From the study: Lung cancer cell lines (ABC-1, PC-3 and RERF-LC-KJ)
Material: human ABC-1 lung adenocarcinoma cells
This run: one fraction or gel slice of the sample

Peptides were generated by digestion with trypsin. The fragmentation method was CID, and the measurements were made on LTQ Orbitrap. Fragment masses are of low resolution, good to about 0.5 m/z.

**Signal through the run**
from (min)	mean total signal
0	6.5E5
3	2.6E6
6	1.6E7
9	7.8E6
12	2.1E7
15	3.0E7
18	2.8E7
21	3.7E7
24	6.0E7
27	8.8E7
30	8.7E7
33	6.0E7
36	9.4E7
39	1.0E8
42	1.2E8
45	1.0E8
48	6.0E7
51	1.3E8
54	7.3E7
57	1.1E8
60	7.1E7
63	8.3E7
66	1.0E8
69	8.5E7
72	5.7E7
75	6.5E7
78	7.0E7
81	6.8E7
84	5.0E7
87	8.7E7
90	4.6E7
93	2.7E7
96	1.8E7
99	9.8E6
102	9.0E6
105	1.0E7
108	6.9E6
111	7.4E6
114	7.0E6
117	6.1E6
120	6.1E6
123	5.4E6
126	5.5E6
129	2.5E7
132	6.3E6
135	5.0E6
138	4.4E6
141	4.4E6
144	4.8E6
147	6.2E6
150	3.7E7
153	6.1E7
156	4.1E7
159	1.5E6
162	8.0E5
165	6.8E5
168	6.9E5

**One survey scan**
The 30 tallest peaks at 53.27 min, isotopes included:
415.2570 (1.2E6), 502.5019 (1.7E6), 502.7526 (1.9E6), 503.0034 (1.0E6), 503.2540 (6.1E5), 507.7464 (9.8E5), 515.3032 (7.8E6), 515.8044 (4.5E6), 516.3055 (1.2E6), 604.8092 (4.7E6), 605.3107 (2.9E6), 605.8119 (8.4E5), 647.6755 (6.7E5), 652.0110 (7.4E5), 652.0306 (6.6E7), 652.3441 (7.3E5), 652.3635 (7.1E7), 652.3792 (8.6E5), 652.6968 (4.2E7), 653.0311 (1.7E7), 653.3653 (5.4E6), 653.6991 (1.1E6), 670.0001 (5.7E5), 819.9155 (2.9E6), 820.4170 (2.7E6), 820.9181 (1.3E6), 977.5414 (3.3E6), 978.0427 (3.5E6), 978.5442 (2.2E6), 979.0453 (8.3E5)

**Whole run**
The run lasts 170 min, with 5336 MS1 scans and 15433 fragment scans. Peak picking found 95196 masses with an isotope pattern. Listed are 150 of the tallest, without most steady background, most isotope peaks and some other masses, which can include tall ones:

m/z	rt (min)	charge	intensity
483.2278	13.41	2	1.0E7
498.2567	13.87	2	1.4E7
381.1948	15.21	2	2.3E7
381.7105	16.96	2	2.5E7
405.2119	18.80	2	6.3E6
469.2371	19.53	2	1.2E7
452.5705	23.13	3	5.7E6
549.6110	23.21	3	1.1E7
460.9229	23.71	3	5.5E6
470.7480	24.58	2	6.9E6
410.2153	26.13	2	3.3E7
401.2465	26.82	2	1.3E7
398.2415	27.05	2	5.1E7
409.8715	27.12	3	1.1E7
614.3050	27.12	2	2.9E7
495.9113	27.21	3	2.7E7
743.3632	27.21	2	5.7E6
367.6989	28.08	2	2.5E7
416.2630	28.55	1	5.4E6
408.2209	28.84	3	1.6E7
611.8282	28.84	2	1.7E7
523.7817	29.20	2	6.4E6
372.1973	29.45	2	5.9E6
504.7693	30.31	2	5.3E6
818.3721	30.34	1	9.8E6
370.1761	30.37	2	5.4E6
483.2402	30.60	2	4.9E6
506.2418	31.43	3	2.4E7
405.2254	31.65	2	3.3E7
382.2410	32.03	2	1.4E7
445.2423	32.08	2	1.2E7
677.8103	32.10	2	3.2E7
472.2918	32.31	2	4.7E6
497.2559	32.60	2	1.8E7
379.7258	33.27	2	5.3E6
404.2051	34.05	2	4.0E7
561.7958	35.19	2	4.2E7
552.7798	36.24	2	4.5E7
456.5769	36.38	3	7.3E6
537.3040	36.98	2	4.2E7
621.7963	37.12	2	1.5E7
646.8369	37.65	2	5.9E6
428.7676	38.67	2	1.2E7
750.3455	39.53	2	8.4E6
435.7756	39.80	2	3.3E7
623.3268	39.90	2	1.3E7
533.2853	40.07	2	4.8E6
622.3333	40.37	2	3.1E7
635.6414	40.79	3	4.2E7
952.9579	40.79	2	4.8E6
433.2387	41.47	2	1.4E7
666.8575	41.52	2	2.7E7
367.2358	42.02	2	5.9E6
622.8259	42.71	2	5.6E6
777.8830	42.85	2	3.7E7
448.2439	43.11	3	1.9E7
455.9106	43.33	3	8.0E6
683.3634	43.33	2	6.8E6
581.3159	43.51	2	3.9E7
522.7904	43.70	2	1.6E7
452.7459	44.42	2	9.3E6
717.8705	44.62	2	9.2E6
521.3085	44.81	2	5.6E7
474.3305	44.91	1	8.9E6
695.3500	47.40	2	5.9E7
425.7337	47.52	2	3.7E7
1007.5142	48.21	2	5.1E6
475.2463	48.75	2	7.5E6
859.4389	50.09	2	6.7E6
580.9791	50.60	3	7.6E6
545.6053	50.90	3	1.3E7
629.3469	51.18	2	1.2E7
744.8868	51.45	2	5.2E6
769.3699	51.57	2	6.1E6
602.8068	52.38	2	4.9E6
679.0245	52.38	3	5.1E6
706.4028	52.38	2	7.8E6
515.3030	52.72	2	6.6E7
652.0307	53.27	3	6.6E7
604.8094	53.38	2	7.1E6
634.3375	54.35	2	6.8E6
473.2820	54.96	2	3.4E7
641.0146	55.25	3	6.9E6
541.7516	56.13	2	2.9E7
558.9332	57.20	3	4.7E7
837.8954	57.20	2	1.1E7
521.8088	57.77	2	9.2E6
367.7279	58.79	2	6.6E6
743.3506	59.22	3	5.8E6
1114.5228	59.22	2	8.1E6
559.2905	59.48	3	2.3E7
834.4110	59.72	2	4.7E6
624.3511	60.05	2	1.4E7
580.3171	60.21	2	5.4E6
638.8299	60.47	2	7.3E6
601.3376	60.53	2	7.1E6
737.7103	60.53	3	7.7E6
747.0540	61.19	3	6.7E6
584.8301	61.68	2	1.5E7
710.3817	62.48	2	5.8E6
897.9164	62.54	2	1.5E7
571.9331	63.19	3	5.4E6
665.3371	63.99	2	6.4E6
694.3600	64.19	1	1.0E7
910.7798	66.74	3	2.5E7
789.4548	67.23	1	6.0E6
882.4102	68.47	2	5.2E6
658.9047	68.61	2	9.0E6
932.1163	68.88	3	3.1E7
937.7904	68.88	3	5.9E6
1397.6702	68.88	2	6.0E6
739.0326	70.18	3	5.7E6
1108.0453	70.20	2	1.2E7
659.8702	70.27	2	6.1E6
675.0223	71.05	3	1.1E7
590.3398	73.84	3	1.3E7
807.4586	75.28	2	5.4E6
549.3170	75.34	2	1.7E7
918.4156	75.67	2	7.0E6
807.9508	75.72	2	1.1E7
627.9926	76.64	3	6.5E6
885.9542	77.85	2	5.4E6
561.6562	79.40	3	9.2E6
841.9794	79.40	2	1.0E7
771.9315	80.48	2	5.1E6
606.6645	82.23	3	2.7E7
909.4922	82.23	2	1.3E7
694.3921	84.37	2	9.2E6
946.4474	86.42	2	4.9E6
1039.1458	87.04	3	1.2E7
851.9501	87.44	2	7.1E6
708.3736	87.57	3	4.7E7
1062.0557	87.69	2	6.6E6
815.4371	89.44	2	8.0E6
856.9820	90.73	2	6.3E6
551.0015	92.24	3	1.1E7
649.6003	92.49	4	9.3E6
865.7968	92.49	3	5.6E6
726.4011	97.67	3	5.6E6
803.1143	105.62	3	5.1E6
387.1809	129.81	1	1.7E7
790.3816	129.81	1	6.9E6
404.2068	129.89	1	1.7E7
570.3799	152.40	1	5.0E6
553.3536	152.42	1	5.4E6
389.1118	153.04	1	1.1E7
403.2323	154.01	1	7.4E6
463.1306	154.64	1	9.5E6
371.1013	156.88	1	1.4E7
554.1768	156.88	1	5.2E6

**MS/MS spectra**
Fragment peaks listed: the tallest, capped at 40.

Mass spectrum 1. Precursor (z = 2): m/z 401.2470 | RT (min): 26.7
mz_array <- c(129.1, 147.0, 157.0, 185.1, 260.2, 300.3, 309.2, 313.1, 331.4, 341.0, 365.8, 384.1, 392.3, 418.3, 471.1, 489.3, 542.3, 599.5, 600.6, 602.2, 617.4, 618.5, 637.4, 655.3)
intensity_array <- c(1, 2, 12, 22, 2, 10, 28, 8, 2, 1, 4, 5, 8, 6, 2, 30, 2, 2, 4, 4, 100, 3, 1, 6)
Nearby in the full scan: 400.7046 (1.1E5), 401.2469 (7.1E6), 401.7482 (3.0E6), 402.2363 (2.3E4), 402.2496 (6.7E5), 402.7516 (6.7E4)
Potential peptides:
1. ALQASALK | 99%
Source protein: Fructose-bisphosphate aldolase A (ALDOA, P04075)
Fragment ions: 129.1 -> y1-H2O | 147.0 -> y1 | 157.0 -> a2 | 185.1 -> b2 | 260.2 -> y2 | 300.3 -> y6-H2O(2+) | 309.2 -> y6(2+) | 365.8 -> y7(2+) | 384.1 -> b4 | 392.3 -> prec-H2O(2+) | 418.3 -> y4 | 489.3 -> y5 | 542.3 -> b6 | 617.4 -> y6 | 618.5 -> y6 M+1 | 637.4 -> b7-H2O | 655.3 -> b7

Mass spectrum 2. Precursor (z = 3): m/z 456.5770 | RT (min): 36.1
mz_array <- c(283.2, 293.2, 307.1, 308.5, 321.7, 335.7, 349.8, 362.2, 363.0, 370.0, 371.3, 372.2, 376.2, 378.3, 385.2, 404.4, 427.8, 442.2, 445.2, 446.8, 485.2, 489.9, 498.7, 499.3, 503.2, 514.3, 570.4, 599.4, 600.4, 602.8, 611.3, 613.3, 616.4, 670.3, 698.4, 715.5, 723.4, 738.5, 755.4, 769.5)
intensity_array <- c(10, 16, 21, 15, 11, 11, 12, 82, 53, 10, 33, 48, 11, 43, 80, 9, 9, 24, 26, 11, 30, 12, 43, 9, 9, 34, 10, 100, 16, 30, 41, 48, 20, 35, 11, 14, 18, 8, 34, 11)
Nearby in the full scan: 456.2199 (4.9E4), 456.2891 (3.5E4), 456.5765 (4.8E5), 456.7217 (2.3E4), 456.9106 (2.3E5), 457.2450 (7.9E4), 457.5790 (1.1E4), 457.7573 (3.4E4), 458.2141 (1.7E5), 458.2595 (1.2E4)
Potential peptides:
1. AHSSMVGVNLPQK | 99%
Source protein: Phosphoglycerate kinase 1 (PGK1, P00558)
Fragment ions: 307.1 -> b6(2+) | 335.7 -> b7(2+) | 349.8 -> y6(2+) | 372.2 -> y3 | 376.2 -> b8-H2O(2+) | 378.3 -> y7(2+) | 385.2 -> b8(2+) | 427.8 -> y8(2+) | 442.2 -> b9(2+) | 485.2 -> y4 | 489.9 -> b10-H2O(2+) | 498.7 -> b10(2+) | 514.3 -> b5 | 599.4 -> y5 | 600.4 -> y5 M+1 | 611.3 -> b12(2+) | 613.3 -> b6 | 670.3 -> b7 | 698.4 -> y6 | 755.4 -> y7

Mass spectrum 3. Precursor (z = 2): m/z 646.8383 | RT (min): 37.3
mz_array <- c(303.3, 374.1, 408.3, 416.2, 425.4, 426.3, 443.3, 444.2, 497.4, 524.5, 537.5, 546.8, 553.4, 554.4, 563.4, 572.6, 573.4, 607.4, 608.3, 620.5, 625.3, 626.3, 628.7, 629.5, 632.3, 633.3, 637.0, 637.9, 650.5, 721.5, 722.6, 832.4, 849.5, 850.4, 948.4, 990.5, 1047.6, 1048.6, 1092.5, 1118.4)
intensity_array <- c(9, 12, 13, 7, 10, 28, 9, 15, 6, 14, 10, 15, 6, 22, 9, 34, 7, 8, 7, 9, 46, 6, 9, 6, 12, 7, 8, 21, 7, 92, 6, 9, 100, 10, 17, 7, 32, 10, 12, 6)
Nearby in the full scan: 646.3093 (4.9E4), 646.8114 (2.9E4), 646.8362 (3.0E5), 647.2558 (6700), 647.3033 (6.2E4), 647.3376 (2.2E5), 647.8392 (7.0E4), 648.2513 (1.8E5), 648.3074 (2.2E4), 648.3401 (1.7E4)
Potential peptides:
1. SLGSVQAPSYGAR | 99%
Source protein: Keratin, type I cytoskeletal 18 (KRT18, P05783) (or a close relative)
Fragment ions: 303.3 -> y3 | 425.4 -> y8(2+) | 426.3 -> b5-H2O | 444.2 -> b5 | 546.8 -> y11(2+) | 553.4 -> y5 | 554.4 -> b6-H2O | 625.3 -> b7-H2O | 632.3 -> y6-H2O | 637.9 -> prec-H2O(2+) | 650.5 -> y6 | 721.5 -> y7 | 722.6 -> y7 M+1 | 832.4 -> y8-NH3 | 849.5 -> y8 | 850.4 -> y8 M+1 | 948.4 -> y9 | 990.5 -> b10 | 1047.6 -> b11 | 1048.6 -> b11 M+1 | 1092.5 -> y11 | 1118.4 -> b12

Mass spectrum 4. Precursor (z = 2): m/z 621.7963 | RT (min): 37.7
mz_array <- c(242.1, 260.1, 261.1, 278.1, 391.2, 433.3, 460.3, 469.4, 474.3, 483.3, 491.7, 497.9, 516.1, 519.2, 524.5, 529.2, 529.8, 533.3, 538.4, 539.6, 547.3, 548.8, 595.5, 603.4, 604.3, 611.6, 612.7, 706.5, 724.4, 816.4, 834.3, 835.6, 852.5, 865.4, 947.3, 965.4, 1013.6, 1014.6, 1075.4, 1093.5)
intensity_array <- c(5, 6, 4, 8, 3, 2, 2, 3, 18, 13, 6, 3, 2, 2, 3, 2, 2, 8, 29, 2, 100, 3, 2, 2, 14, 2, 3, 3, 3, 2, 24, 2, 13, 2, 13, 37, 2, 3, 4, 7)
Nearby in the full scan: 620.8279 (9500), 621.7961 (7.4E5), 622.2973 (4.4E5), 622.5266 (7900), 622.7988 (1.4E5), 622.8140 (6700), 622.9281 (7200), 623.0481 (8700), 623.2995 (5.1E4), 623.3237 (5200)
Potential peptides:
1. EVAGHTEQLQM | 99%
Source protein: Keratin, type I cytoskeletal 19 (KRT19, P08727) (or a close relative)
Fragment ions: 260.1 -> y2-H2O | 278.1 -> y2 | 391.2 -> y3 | 474.3 -> b9-H2O(2+) | 483.3 -> b9(2+) | 519.2 -> y4 | 538.4 -> b10-H2O(2+) | 547.3 -> b10(2+) | 595.5 -> b6 | 612.7 -> prec-H2O(2+) | 706.5 -> b7-H2O | 724.4 -> b7 | 834.3 -> b8-H2O | 852.5 -> b8 | 947.3 -> b9-H2O | 965.4 -> b9 | 1014.6 -> y9 | 1093.5 -> b10

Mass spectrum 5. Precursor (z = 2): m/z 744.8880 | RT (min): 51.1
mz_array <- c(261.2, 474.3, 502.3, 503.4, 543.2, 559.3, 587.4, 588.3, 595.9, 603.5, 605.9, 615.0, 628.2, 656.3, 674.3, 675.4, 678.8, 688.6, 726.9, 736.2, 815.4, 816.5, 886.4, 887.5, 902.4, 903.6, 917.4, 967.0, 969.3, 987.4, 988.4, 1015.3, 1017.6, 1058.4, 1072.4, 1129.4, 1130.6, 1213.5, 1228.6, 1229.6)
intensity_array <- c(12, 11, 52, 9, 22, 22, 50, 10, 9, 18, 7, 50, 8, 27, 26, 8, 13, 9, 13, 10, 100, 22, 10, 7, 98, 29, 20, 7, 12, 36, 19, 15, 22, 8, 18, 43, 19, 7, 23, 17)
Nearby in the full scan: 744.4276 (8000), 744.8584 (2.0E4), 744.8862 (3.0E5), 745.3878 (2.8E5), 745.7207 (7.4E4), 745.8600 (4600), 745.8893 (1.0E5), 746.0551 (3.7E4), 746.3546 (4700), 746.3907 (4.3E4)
Potential peptides:
1. IFVGGLSPDTPEEK | 99%
Source protein: Heterogeneous nuclear ribonucleoprotein D0 (HNRNPD, Q14103)
Fragment ions: 261.2 -> b2 | 474.3 -> b5 | 502.3 -> y4 | 503.4 -> y4 M+1 | 559.3 -> a6 | 587.4 -> b6 | 588.3 -> b6 M+1 | 603.5 -> y5 | 605.9 -> y12-H2O(2+) | 615.0 -> y12(2+) | 656.3 -> b7-H2O | 674.3 -> b7 | 675.4 -> b7 M+1 | 688.6 -> y13(2+) | 736.2 -> prec-H2O(2+) | 815.4 -> y7 | 816.5 -> y7 M+1 | 886.4 -> b9 | 887.5 -> b9 M+1 | 902.4 -> y8 | 903.6 -> y8 M+1 | 987.4 -> b10 | 988.4 -> b10 M+1 | 1015.3 -> y9 | 1072.4 -> y10 | 1129.4 -> y11 | 1130.6 -> y11 M+1 | 1213.5 -> b12 | 1228.6 -> y12 | 1229.6 -> y12 M+1

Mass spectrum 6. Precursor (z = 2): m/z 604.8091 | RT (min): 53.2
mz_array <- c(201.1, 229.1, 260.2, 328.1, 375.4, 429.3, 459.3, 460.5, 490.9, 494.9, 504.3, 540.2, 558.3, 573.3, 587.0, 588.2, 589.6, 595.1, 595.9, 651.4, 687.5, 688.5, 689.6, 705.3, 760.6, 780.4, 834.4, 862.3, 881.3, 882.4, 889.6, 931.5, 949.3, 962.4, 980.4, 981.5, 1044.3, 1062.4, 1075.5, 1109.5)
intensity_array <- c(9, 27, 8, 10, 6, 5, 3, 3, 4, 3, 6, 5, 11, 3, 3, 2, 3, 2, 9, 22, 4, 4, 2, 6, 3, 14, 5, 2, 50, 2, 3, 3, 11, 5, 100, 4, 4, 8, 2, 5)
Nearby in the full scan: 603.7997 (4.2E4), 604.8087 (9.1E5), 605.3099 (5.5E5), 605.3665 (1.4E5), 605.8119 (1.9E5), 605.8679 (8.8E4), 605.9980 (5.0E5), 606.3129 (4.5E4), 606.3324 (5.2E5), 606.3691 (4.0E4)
Potential peptides:
1. VEVTEFEDIK | 99%
Source protein: Protein SET (SET, Q01105) (or a close relative)
Fragment ions: 201.1 -> a2 | 229.1 -> b2 | 260.2 -> y2 | 328.1 -> b3 | 429.3 -> b4 | 490.9 -> y8(2+) | 504.3 -> y4 | 540.2 -> b5-H2O | 558.3 -> b5 | 595.9 -> prec-H2O(2+) | 651.4 -> y5 | 687.5 -> b6-H2O | 705.3 -> b6 | 780.4 -> y6 | 834.4 -> b7 | 881.3 -> y7 | 882.4 -> y7 M+1 | 931.5 -> b8-H2O | 949.3 -> b8 | 980.4 -> y8 | 981.5 -> y8 M+1 | 1062.4 -> b9 | 1109.5 -> y9

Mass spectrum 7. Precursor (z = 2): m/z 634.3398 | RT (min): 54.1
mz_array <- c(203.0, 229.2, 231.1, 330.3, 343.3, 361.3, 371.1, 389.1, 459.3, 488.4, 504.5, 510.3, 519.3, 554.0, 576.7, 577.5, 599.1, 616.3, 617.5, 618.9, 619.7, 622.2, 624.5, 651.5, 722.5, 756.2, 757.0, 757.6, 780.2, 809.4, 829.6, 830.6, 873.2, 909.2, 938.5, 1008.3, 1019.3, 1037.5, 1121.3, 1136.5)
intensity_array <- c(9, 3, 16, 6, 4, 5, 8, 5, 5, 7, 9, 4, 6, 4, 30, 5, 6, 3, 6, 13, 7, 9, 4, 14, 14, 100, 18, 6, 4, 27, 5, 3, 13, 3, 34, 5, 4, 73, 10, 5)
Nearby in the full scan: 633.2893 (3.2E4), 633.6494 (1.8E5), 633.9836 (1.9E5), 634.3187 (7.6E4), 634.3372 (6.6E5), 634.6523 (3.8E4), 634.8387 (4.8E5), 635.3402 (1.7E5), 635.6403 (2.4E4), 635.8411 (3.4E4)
Potential peptides:
1. MVVESAYEVIK | 99%
Source protein: L-lactate dehydrogenase B chain (LDHB, P07195)
Fragment ions: 203.0 -> a2 | 231.1 -> b2 | 330.3 -> b3 | 459.3 -> b4 | 488.4 -> y4 | 510.3 -> y9-H2O(2+) | 519.3 -> y9(2+) | 617.5 -> b6 | 651.5 -> y5 | 722.5 -> y6 | 780.2 -> b7 | 809.4 -> y7 | 938.5 -> y8 | 1008.3 -> b9 | 1037.5 -> y9 | 1121.3 -> b10 | 1136.5 -> y10

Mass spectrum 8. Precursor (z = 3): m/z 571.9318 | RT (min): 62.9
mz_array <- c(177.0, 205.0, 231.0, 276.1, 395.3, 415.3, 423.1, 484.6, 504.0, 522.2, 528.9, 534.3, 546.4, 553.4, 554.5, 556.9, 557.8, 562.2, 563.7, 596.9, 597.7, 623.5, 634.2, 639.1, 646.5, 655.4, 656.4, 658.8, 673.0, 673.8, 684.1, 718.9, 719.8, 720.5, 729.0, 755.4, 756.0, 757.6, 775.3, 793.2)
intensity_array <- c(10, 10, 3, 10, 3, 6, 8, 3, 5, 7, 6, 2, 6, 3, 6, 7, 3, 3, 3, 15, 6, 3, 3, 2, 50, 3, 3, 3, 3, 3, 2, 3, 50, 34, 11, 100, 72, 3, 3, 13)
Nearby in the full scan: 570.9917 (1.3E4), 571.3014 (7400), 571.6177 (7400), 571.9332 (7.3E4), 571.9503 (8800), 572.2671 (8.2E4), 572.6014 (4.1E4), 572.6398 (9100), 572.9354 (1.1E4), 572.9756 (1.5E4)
Potential peptides:
1. GFAFVTFDDHDTVDK | 90%
Source protein: Heterogeneous nuclear ribonucleoprotein A3 (HNRNPA3, P51991)
Fragment ions: 177.0 -> a2 | 205.0 -> b2 | 276.1 -> b3 | 415.3 -> y7(2+) | 423.1 -> b4 | 522.2 -> b5 | 546.4 -> y9(2+) | 596.9 -> y10(2+) | 646.5 -> y11(2+) | 719.8 -> y12(2+) | 755.4 -> y13(2+)

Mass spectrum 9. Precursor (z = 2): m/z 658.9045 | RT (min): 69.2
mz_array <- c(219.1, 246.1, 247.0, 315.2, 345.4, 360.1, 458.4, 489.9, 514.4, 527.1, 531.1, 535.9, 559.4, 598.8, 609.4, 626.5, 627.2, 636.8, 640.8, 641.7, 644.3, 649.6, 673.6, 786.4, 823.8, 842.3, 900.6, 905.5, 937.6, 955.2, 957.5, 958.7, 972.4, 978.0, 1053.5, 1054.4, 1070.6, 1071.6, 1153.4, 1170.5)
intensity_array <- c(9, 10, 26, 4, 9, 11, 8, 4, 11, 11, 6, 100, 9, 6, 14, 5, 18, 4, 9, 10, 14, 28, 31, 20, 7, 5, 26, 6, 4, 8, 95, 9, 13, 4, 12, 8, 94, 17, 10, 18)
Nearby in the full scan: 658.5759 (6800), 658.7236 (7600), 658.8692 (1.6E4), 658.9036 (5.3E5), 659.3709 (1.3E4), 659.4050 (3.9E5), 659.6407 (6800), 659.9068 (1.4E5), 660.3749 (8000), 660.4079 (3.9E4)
Potential peptides:
1. VFIGNLNTLVVK | 99%
Source protein: Heterogeneous nuclear ribonucleoproteins C1/C2 (HNRNPC, P07910) (or a close relative)
Fragment ions: 219.1 -> a2 | 246.1 -> y2 | 247.0 -> b2 | 360.1 -> b3 | 458.4 -> y4 | 531.1 -> b5 | 535.9 -> y10(2+) | 559.4 -> y5 | 609.4 -> y11(2+) | 627.2 -> b6-NH3 | 644.3 -> b6 | 649.6 -> prec-H2O(2+) | 673.6 -> y6 | 786.4 -> y7 | 842.3 -> b8-NH3 | 900.6 -> y8 | 957.5 -> y9 | 972.4 -> b9 | 1053.5 -> b10-H2O or y10-NH3 | 1070.6 -> y10 | 1071.6 -> b10 | 1170.5 -> b11

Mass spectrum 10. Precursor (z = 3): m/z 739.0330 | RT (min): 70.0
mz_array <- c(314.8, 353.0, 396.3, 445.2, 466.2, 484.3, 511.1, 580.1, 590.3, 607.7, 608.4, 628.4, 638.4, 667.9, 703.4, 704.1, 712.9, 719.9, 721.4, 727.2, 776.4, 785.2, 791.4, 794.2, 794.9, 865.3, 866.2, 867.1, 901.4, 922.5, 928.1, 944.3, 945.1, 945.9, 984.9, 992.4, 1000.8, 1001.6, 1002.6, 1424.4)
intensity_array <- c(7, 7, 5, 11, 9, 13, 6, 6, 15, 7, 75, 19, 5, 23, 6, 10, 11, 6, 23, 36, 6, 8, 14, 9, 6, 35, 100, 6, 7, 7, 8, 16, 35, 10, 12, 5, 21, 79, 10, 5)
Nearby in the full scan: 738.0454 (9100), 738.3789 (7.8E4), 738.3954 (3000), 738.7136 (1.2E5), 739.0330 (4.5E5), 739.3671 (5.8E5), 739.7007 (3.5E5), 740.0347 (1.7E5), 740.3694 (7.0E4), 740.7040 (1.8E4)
Potential peptides:
1. DLYANTVLSGGTTMYPGIADR | 60%
Source protein: Actin, cytoplasmic 1 (ACTB, P60709) (or a close relative), if the peptide is right
Fragment ions: 314.8 -> y6(2+) | 396.3 -> y7(2+) | 445.2 -> b4-H2O | 628.4 -> y6 | 638.4 -> b13-H2O(2+) | 704.1 -> b14-H2O(2+) | 712.9 -> b14(2+) | 719.9 -> y14(2+) | 785.2 -> b15-H2O(2+) | 791.4 -> y7 | 794.2 -> b15(2+) | 922.5 -> y8 | 928.1 -> b18(2+) | 984.9 -> y19-H2O(2+) | 1424.4 -> b14

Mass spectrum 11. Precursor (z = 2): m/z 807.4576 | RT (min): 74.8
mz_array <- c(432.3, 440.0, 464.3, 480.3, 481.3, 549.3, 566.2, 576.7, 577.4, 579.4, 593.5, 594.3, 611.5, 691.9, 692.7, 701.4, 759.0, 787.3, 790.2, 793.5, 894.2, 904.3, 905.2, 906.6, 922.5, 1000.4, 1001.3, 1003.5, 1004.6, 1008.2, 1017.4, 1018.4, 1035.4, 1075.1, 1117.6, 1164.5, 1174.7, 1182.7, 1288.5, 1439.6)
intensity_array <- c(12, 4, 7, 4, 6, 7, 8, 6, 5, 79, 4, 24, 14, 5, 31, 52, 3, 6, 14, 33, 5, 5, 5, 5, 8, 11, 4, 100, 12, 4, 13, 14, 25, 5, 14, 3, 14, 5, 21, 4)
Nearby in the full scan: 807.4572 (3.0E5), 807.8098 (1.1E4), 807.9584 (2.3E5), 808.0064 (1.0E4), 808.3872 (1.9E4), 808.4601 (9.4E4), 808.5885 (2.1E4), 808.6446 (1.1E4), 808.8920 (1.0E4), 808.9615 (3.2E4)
Potential peptides:
1. LVINGNPITIFQER | 99%
Source protein: Glyceraldehyde-3-phosphate dehydrogenase (GAPDH, P04406)
Fragment ions: 432.3 -> y3 | 480.3 -> b5-NH3 | 579.4 -> y4 | 593.5 -> b6-H2O | 594.3 -> b6-NH3 | 611.5 -> b6 | 692.7 -> y5 | 701.4 -> y12(2+) | 793.5 -> y6 | 906.6 -> y7 | 922.5 -> b9 | 1003.5 -> y8 | 1004.6 -> y8 M+1 | 1035.4 -> b10 | 1117.6 -> y9 | 1164.5 -> b11-H2O | 1174.7 -> y10 | 1182.7 -> b11 | 1288.5 -> y11 | 1439.6 -> b13

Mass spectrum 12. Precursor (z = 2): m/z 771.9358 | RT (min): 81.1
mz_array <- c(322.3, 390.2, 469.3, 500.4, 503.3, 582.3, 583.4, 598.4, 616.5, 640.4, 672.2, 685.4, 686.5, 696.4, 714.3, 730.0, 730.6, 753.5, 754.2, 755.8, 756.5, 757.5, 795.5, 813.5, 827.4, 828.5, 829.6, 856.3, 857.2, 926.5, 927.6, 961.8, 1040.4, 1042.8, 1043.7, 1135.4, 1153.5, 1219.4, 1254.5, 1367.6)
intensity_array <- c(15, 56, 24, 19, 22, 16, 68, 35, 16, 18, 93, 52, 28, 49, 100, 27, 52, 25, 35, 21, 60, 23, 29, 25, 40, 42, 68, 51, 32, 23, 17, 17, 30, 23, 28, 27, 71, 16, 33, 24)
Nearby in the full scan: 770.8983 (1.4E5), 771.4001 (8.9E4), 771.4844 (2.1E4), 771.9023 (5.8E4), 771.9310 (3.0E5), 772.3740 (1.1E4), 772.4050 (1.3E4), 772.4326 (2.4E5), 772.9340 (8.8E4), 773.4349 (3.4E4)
Potential peptides:
1. GVDEVTIVNILTNR | 99%
Source protein: Annexin A2 (ANXA2, P07355)
Fragment ions: 390.2 -> y3 | 500.4 -> b5 | 503.3 -> y4 | 583.4 -> b6-H2O | 616.5 -> y5 | 714.3 -> b7 | 730.6 -> y6 | 795.5 -> b8-H2O | 813.5 -> b8 | 829.6 -> y7 | 1040.4 -> b10 | 1043.7 -> y9 | 1153.5 -> b11 | 1254.5 -> b12

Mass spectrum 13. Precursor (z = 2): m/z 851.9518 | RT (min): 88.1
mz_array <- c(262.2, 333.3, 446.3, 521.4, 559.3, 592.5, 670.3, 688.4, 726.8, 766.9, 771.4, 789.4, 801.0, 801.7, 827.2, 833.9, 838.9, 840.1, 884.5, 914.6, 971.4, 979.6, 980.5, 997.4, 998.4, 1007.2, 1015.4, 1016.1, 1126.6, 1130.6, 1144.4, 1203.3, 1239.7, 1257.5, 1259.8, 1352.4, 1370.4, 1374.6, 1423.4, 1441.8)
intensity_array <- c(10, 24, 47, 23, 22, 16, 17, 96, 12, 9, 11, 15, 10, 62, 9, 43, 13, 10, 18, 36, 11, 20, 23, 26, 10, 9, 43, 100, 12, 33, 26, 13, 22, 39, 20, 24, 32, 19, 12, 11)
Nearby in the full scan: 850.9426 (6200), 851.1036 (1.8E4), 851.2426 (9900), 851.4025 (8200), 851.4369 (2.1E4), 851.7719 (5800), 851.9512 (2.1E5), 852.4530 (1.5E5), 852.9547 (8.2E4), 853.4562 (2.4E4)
Potential peptides:
1. GLGTDEDTLIEILASR | 99%
Source protein: Annexin A1 (ANXA1, P04083)
Fragment ions: 262.2 -> y2 | 333.3 -> y3 | 446.3 -> y4 | 559.3 -> y5 | 670.3 -> b7-H2O | 688.4 -> y6 or b7 | 766.9 -> y14(2+) | 771.4 -> b8-H2O | 789.4 -> b8 | 801.7 -> y7 | 884.5 -> b9-H2O | 914.6 -> y8 | 997.4 -> b10-H2O | 998.4 -> b10-H2O M+1 | 1015.4 -> b10 or y9 | 1126.6 -> b11-H2O | 1130.6 -> y10 | 1144.4 -> b11 | 1239.7 -> b12-H2O | 1257.5 -> b12 | 1259.8 -> y11 | 1370.4 -> b13 | 1374.6 -> y12 | 1441.8 -> b14

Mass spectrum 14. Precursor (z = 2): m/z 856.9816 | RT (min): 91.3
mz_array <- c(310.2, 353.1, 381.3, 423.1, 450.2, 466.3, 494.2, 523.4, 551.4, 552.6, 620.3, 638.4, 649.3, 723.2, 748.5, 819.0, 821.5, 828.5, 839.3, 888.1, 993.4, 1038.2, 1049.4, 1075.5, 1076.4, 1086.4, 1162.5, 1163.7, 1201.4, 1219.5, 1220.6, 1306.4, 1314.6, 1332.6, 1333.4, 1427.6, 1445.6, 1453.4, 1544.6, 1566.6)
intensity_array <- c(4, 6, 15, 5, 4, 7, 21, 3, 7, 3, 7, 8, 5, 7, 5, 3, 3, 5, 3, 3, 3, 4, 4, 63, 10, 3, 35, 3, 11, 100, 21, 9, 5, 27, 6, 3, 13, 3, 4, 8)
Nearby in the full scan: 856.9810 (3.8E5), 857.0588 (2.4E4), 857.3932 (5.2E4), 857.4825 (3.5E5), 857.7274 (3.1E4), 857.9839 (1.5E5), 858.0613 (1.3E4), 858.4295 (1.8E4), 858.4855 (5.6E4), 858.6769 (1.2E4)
Potential peptides:
1. APVILGSPDDVLEFLK | 99%
Source protein: Fructose-1,6-bisphosphatase 1 (FBP1, P09467)
Fragment ions: 353.1 -> a4 | 381.3 -> b4 | 466.3 -> a5 | 494.2 -> b5 | 523.4 -> a6 | 551.4 -> b6 | 552.6 -> b6 M+1 | 620.3 -> b7-H2O | 638.4 -> b7 | 649.3 -> y5 | 748.5 -> y6 | 821.5 -> y15(2+) | 1075.5 -> y9 | 1076.4 -> y9 M+1 | 1162.5 -> y10 | 1163.7 -> y10 M+1 | 1201.4 -> y11-H2O | 1219.5 -> y11 | 1220.6 -> y11 M+1 | 1306.4 -> b13 | 1314.6 -> y12-H2O | 1332.6 -> y12 | 1333.4 -> y12 M+1 | 1427.6 -> y13-H2O | 1445.6 -> y13 | 1566.6 -> b15

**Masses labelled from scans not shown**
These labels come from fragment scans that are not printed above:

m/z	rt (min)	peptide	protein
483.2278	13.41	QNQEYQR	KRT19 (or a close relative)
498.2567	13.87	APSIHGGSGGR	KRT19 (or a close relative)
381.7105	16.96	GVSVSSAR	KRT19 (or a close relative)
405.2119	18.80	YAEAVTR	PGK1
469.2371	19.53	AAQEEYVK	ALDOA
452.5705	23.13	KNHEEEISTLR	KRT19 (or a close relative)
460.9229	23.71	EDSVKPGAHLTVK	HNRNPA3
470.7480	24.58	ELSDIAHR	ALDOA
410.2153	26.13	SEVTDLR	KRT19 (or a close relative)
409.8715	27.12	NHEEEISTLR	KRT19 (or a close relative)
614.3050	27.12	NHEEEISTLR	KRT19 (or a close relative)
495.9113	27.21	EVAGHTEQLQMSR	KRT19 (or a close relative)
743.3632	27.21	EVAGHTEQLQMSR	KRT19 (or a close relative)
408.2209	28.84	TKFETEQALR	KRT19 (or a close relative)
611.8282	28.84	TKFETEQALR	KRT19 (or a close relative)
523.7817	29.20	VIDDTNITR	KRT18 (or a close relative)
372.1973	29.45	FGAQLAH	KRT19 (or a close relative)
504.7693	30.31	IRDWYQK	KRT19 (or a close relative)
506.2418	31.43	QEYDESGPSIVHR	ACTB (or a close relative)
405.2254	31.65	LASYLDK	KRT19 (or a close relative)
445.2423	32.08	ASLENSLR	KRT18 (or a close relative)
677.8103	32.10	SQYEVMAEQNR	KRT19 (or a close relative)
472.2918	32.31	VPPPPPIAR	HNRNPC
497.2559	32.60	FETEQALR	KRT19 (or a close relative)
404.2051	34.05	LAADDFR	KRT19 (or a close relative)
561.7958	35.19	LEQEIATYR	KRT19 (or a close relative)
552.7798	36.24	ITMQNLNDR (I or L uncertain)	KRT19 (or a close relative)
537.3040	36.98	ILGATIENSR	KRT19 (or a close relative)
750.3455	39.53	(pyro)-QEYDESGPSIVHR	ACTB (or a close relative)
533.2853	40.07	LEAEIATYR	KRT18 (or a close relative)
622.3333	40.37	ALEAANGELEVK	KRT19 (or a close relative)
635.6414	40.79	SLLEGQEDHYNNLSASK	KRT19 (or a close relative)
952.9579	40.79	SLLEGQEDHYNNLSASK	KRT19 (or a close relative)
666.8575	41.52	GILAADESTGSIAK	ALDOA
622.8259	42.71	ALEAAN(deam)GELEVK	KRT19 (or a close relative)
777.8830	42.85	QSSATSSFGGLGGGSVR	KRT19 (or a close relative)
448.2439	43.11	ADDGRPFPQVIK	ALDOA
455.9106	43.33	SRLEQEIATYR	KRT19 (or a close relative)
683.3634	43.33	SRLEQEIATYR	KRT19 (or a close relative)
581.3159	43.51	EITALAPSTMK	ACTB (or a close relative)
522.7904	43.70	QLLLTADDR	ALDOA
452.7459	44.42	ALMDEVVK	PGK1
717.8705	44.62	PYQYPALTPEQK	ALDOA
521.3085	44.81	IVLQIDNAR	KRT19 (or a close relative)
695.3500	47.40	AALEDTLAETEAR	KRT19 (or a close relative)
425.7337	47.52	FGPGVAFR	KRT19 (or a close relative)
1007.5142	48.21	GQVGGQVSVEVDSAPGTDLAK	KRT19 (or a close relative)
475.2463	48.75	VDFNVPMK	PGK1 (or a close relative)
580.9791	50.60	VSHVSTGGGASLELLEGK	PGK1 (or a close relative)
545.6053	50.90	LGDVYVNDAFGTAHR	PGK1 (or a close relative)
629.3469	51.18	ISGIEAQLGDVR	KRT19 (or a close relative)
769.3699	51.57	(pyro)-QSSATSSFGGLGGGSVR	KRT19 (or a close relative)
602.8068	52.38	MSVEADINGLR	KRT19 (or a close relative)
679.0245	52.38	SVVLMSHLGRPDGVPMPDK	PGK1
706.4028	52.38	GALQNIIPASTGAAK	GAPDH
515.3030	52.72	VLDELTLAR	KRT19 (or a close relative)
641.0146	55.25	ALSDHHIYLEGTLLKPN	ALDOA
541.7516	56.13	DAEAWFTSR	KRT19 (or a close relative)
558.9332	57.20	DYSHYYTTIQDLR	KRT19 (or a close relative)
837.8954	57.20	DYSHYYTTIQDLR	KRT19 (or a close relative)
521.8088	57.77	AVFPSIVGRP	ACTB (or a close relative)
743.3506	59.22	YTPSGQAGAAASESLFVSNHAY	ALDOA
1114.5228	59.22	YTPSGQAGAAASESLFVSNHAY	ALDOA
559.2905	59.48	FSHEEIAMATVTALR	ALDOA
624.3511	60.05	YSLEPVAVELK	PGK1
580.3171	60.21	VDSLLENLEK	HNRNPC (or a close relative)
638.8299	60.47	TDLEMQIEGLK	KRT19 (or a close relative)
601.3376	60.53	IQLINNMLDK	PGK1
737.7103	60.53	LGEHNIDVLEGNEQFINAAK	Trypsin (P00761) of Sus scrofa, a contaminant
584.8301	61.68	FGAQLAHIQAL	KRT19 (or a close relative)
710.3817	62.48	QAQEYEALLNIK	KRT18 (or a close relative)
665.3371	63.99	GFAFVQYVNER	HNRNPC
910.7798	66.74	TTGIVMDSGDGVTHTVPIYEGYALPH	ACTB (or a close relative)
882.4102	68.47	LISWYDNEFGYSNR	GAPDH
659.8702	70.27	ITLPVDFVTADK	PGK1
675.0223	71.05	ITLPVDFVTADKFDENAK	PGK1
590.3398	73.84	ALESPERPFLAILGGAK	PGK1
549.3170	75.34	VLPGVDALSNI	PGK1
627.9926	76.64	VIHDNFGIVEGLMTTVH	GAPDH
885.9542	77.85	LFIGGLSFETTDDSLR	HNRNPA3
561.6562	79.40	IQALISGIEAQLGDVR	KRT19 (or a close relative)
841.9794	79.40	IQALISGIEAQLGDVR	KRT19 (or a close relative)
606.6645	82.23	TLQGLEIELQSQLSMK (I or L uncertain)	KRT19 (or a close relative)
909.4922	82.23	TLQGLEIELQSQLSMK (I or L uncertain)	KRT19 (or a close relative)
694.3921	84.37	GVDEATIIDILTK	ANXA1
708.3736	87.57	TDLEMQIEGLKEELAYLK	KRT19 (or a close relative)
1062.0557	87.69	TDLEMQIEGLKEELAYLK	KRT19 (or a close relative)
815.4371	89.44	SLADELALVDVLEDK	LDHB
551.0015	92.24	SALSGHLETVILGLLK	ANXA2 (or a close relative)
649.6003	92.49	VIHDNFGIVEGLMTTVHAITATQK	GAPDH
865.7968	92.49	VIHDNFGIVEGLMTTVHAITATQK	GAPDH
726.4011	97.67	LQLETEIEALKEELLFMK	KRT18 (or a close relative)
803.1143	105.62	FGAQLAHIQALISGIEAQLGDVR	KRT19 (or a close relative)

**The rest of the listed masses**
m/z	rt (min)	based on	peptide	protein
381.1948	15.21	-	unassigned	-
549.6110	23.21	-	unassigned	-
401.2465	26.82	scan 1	ALQASALK	ALDOA
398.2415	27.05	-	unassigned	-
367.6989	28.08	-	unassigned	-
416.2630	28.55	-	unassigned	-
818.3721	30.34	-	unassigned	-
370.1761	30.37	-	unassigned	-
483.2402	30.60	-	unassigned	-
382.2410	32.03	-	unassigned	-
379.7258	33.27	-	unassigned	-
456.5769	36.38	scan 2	AHSSMVGVNLPQK	PGK1
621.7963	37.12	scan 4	EVAGHTEQLQM	KRT19 (or a close relative)
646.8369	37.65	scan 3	SLGSVQAPSYGAR	KRT18 (or a close relative)
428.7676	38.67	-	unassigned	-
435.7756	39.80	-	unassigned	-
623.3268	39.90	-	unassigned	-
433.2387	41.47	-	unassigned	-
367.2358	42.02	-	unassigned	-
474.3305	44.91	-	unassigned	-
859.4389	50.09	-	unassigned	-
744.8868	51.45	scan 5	IFVGGLSPDTPEEK	HNRNPD
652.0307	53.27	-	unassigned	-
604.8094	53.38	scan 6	VEVTEFEDIK	SET (or a close relative)
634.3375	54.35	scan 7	MVVESAYEVIK	LDHB
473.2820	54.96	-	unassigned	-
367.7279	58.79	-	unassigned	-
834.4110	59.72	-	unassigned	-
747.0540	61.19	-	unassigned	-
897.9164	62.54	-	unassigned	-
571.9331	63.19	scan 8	GFAFVTFDDHDTVDK	HNRNPA3
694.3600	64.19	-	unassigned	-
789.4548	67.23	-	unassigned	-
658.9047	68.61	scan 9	VFIGNLNTLVVK	HNRNPC (or a close relative)
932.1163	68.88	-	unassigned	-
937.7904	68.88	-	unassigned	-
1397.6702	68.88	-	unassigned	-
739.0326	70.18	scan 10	DLYANTVLSGGTTMYPGIADR (uncertain)	ACTB (or a close relative), if the peptide is right
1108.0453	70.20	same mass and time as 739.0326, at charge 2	DLYANTVLSGGTTMYPGIADR (uncertain)	ACTB (or a close relative), if the peptide is right
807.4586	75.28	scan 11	LVINGNPITIFQER	GAPDH
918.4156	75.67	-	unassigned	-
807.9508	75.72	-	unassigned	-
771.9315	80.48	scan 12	GVDEVTIVNILTNR	ANXA2
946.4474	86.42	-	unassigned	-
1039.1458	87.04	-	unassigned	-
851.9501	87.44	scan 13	GLGTDEDTLIEILASR	ANXA1
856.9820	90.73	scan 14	APVILGSPDDVLEFLK	FBP1
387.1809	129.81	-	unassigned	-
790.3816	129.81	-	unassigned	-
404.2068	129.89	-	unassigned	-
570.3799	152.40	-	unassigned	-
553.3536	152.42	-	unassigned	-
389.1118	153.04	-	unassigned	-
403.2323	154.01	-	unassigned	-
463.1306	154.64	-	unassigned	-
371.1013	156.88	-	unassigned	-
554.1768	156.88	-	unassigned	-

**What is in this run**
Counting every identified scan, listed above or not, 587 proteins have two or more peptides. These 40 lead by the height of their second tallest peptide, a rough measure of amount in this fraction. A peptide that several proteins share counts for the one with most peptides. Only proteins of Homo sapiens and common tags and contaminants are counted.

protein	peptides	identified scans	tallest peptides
Keratin, type I cytoskeletal 19 (KRT19, P08727)	79	1075	6.6E7 5.9E7 5.6E7
Actin, cytoplasmic 1 (ACTB, P60709) (or a close relative)	35	377	4.0E7 3.9E7 3.8E7
Fructose-bisphosphate aldolase A (ALDOA, P04075)	28	227	2.7E7 2.3E7 2.0E7
Phosphoglycerate kinase 1 (PGK1, P00558)	28	137	1.7E7 1.4E7 1.3E7
Glyceraldehyde-3-phosphate dehydrogenase (GAPDH, P04406)	24	70	1.1E7 7.8E6 6.5E6
Trypsin (P00761, Sus scrofa), a common contaminant	5	29	1.6E7 7.7E6 1.7E6
Annexin A1 (ANXA1, P04083)	15	62	9.2E6 7.1E6 4.6E6
L-lactate dehydrogenase B chain (LDHB, P07195)	17	42	8.0E6 6.8E6 4.5E6
Keratin, type I cytoskeletal 18 (KRT18, P05783)	31	86	1.2E7 6.4E6 5.9E6
Heterogeneous nuclear ribonucleoproteins C1/C2 (HNRNPC, P07910)	25	58	9.0E6 6.4E6 5.4E6
Protein SET (SET, Q01105)	14	21	7.1E6 6.2E6 4.6E6
Heterogeneous nuclear ribonucleoprotein A3 (HNRNPA3, P51991)	19	39	5.5E6 5.4E6 5.4E6
Annexin A2 (ANXA2, P07355)	16	64	1.1E7 5.1E6 4.4E6
Heterogeneous nuclear ribonucleoproteins A2/B1 (HNRNPA2B1, P22626)	22	45	4.7E6 4.2E6 3.7E6
Small ribosomal subunit protein uS2 (RPSA, P08865)	18	32	4.6E6 3.8E6 3.7E6
Heterogeneous nuclear ribonucleoprotein D0 (HNRNPD, Q14103)	13	26	5.2E6 3.2E6 3.1E6
L-lactate dehydrogenase A chain (LDHA, P00338)	18	37	4.5E6 3.1E6 2.9E6
Fructose-1,6-bisphosphatase 1 (FBP1, P09467)	16	31	6.3E6 3.0E6 2.2E6
Elongation factor 1-alpha 1 (EEF1A1, P68104) (or a close relative)	14	26	3.0E6 2.9E6 2.0E6
Serum paraoxonase/arylesterase 2 (PON2, Q15165)	13	24	3.1E6 2.9E6 2.3E6
Nucleophosmin (NPM1, P06748)	7	16	3.1E6 2.8E6 2.6E6
Heterogeneous nuclear ribonucleoprotein A/B (HNRNPAB, Q99729)	13	21	3.6E6 2.3E6 2.1E6
26S proteasome regulatory subunit 10B (PSMC6, P62333)	18	32	2.9E6 2.2E6 1.8E6
Malate dehydrogenase, mitochondrial (MDH2, P40926)	12	29	2.8E6 2.2E6 1.6E6
RNA-binding protein Raly (RALY, Q9UKM9)	15	18	2.1E6 2.0E6 1.7E6
Keratin, type II cytoskeletal 8 (KRT8, P05787)	24	32	2.0E6 1.8E6 1.8E6
Aldo-keto reductase family 1 member A1 (AKR1A1, P14550)	15	22	1.8E6 1.7E6 1.7E6
Poly(rC)-binding protein 1 (PCBP1, Q15365)	13	22	2.9E6 1.7E6 1.1E6
Keratin, type II cytoskeletal 7 (KRT7, P08729)	20	31	3.4E6 1.6E6 1.5E6
Elongation factor 1-delta (EEF1D, P29692)	11	12	1.6E6 1.6E6 1.0E6
Heterogeneous nuclear ribonucleoprotein A1 (HNRNPA1, P09651) (or a close relative)	12	19	1.7E6 1.5E6 1.3E6
Calcium-binding protein 39 (CAB39, Q9Y376)	16	17	1.5E6 1.5E6 1.2E6
Macrophage-capping protein (CAPG, P40121)	9	16	1.6E6 1.5E6 1.1E6
Dehydrogenase/reductase SDR family member 7 (DHRS7, Q9Y394)	11	14	2.0E6 1.4E6 1.1E6
Isocitrate dehydrogenase [NADP] cytoplasmic (IDH1, O75874)	24	35	2.4E6 1.3E6 1.3E6
Calponin-3 (CNN3, Q15417)	15	23	1.8E6 1.3E6 1.2E6
DnaJ homolog subfamily B member 1 (DNAJB1, P25685)	20	24	1.5E6 1.2E6 1.1E6
Reticulocalbin-1 (RCN1, Q15293)	14	21	3.4E6 1.2E6 1.2E6
N(G),N(G)-dimethylarginine dimethylaminohydrolase 1 (DDAH1, O94760)	15	18	1.2E6 1.2E6 1.1E6
Calumenin (CALU, O43852)	17	21	1.2E6 1.1E6 1.0E6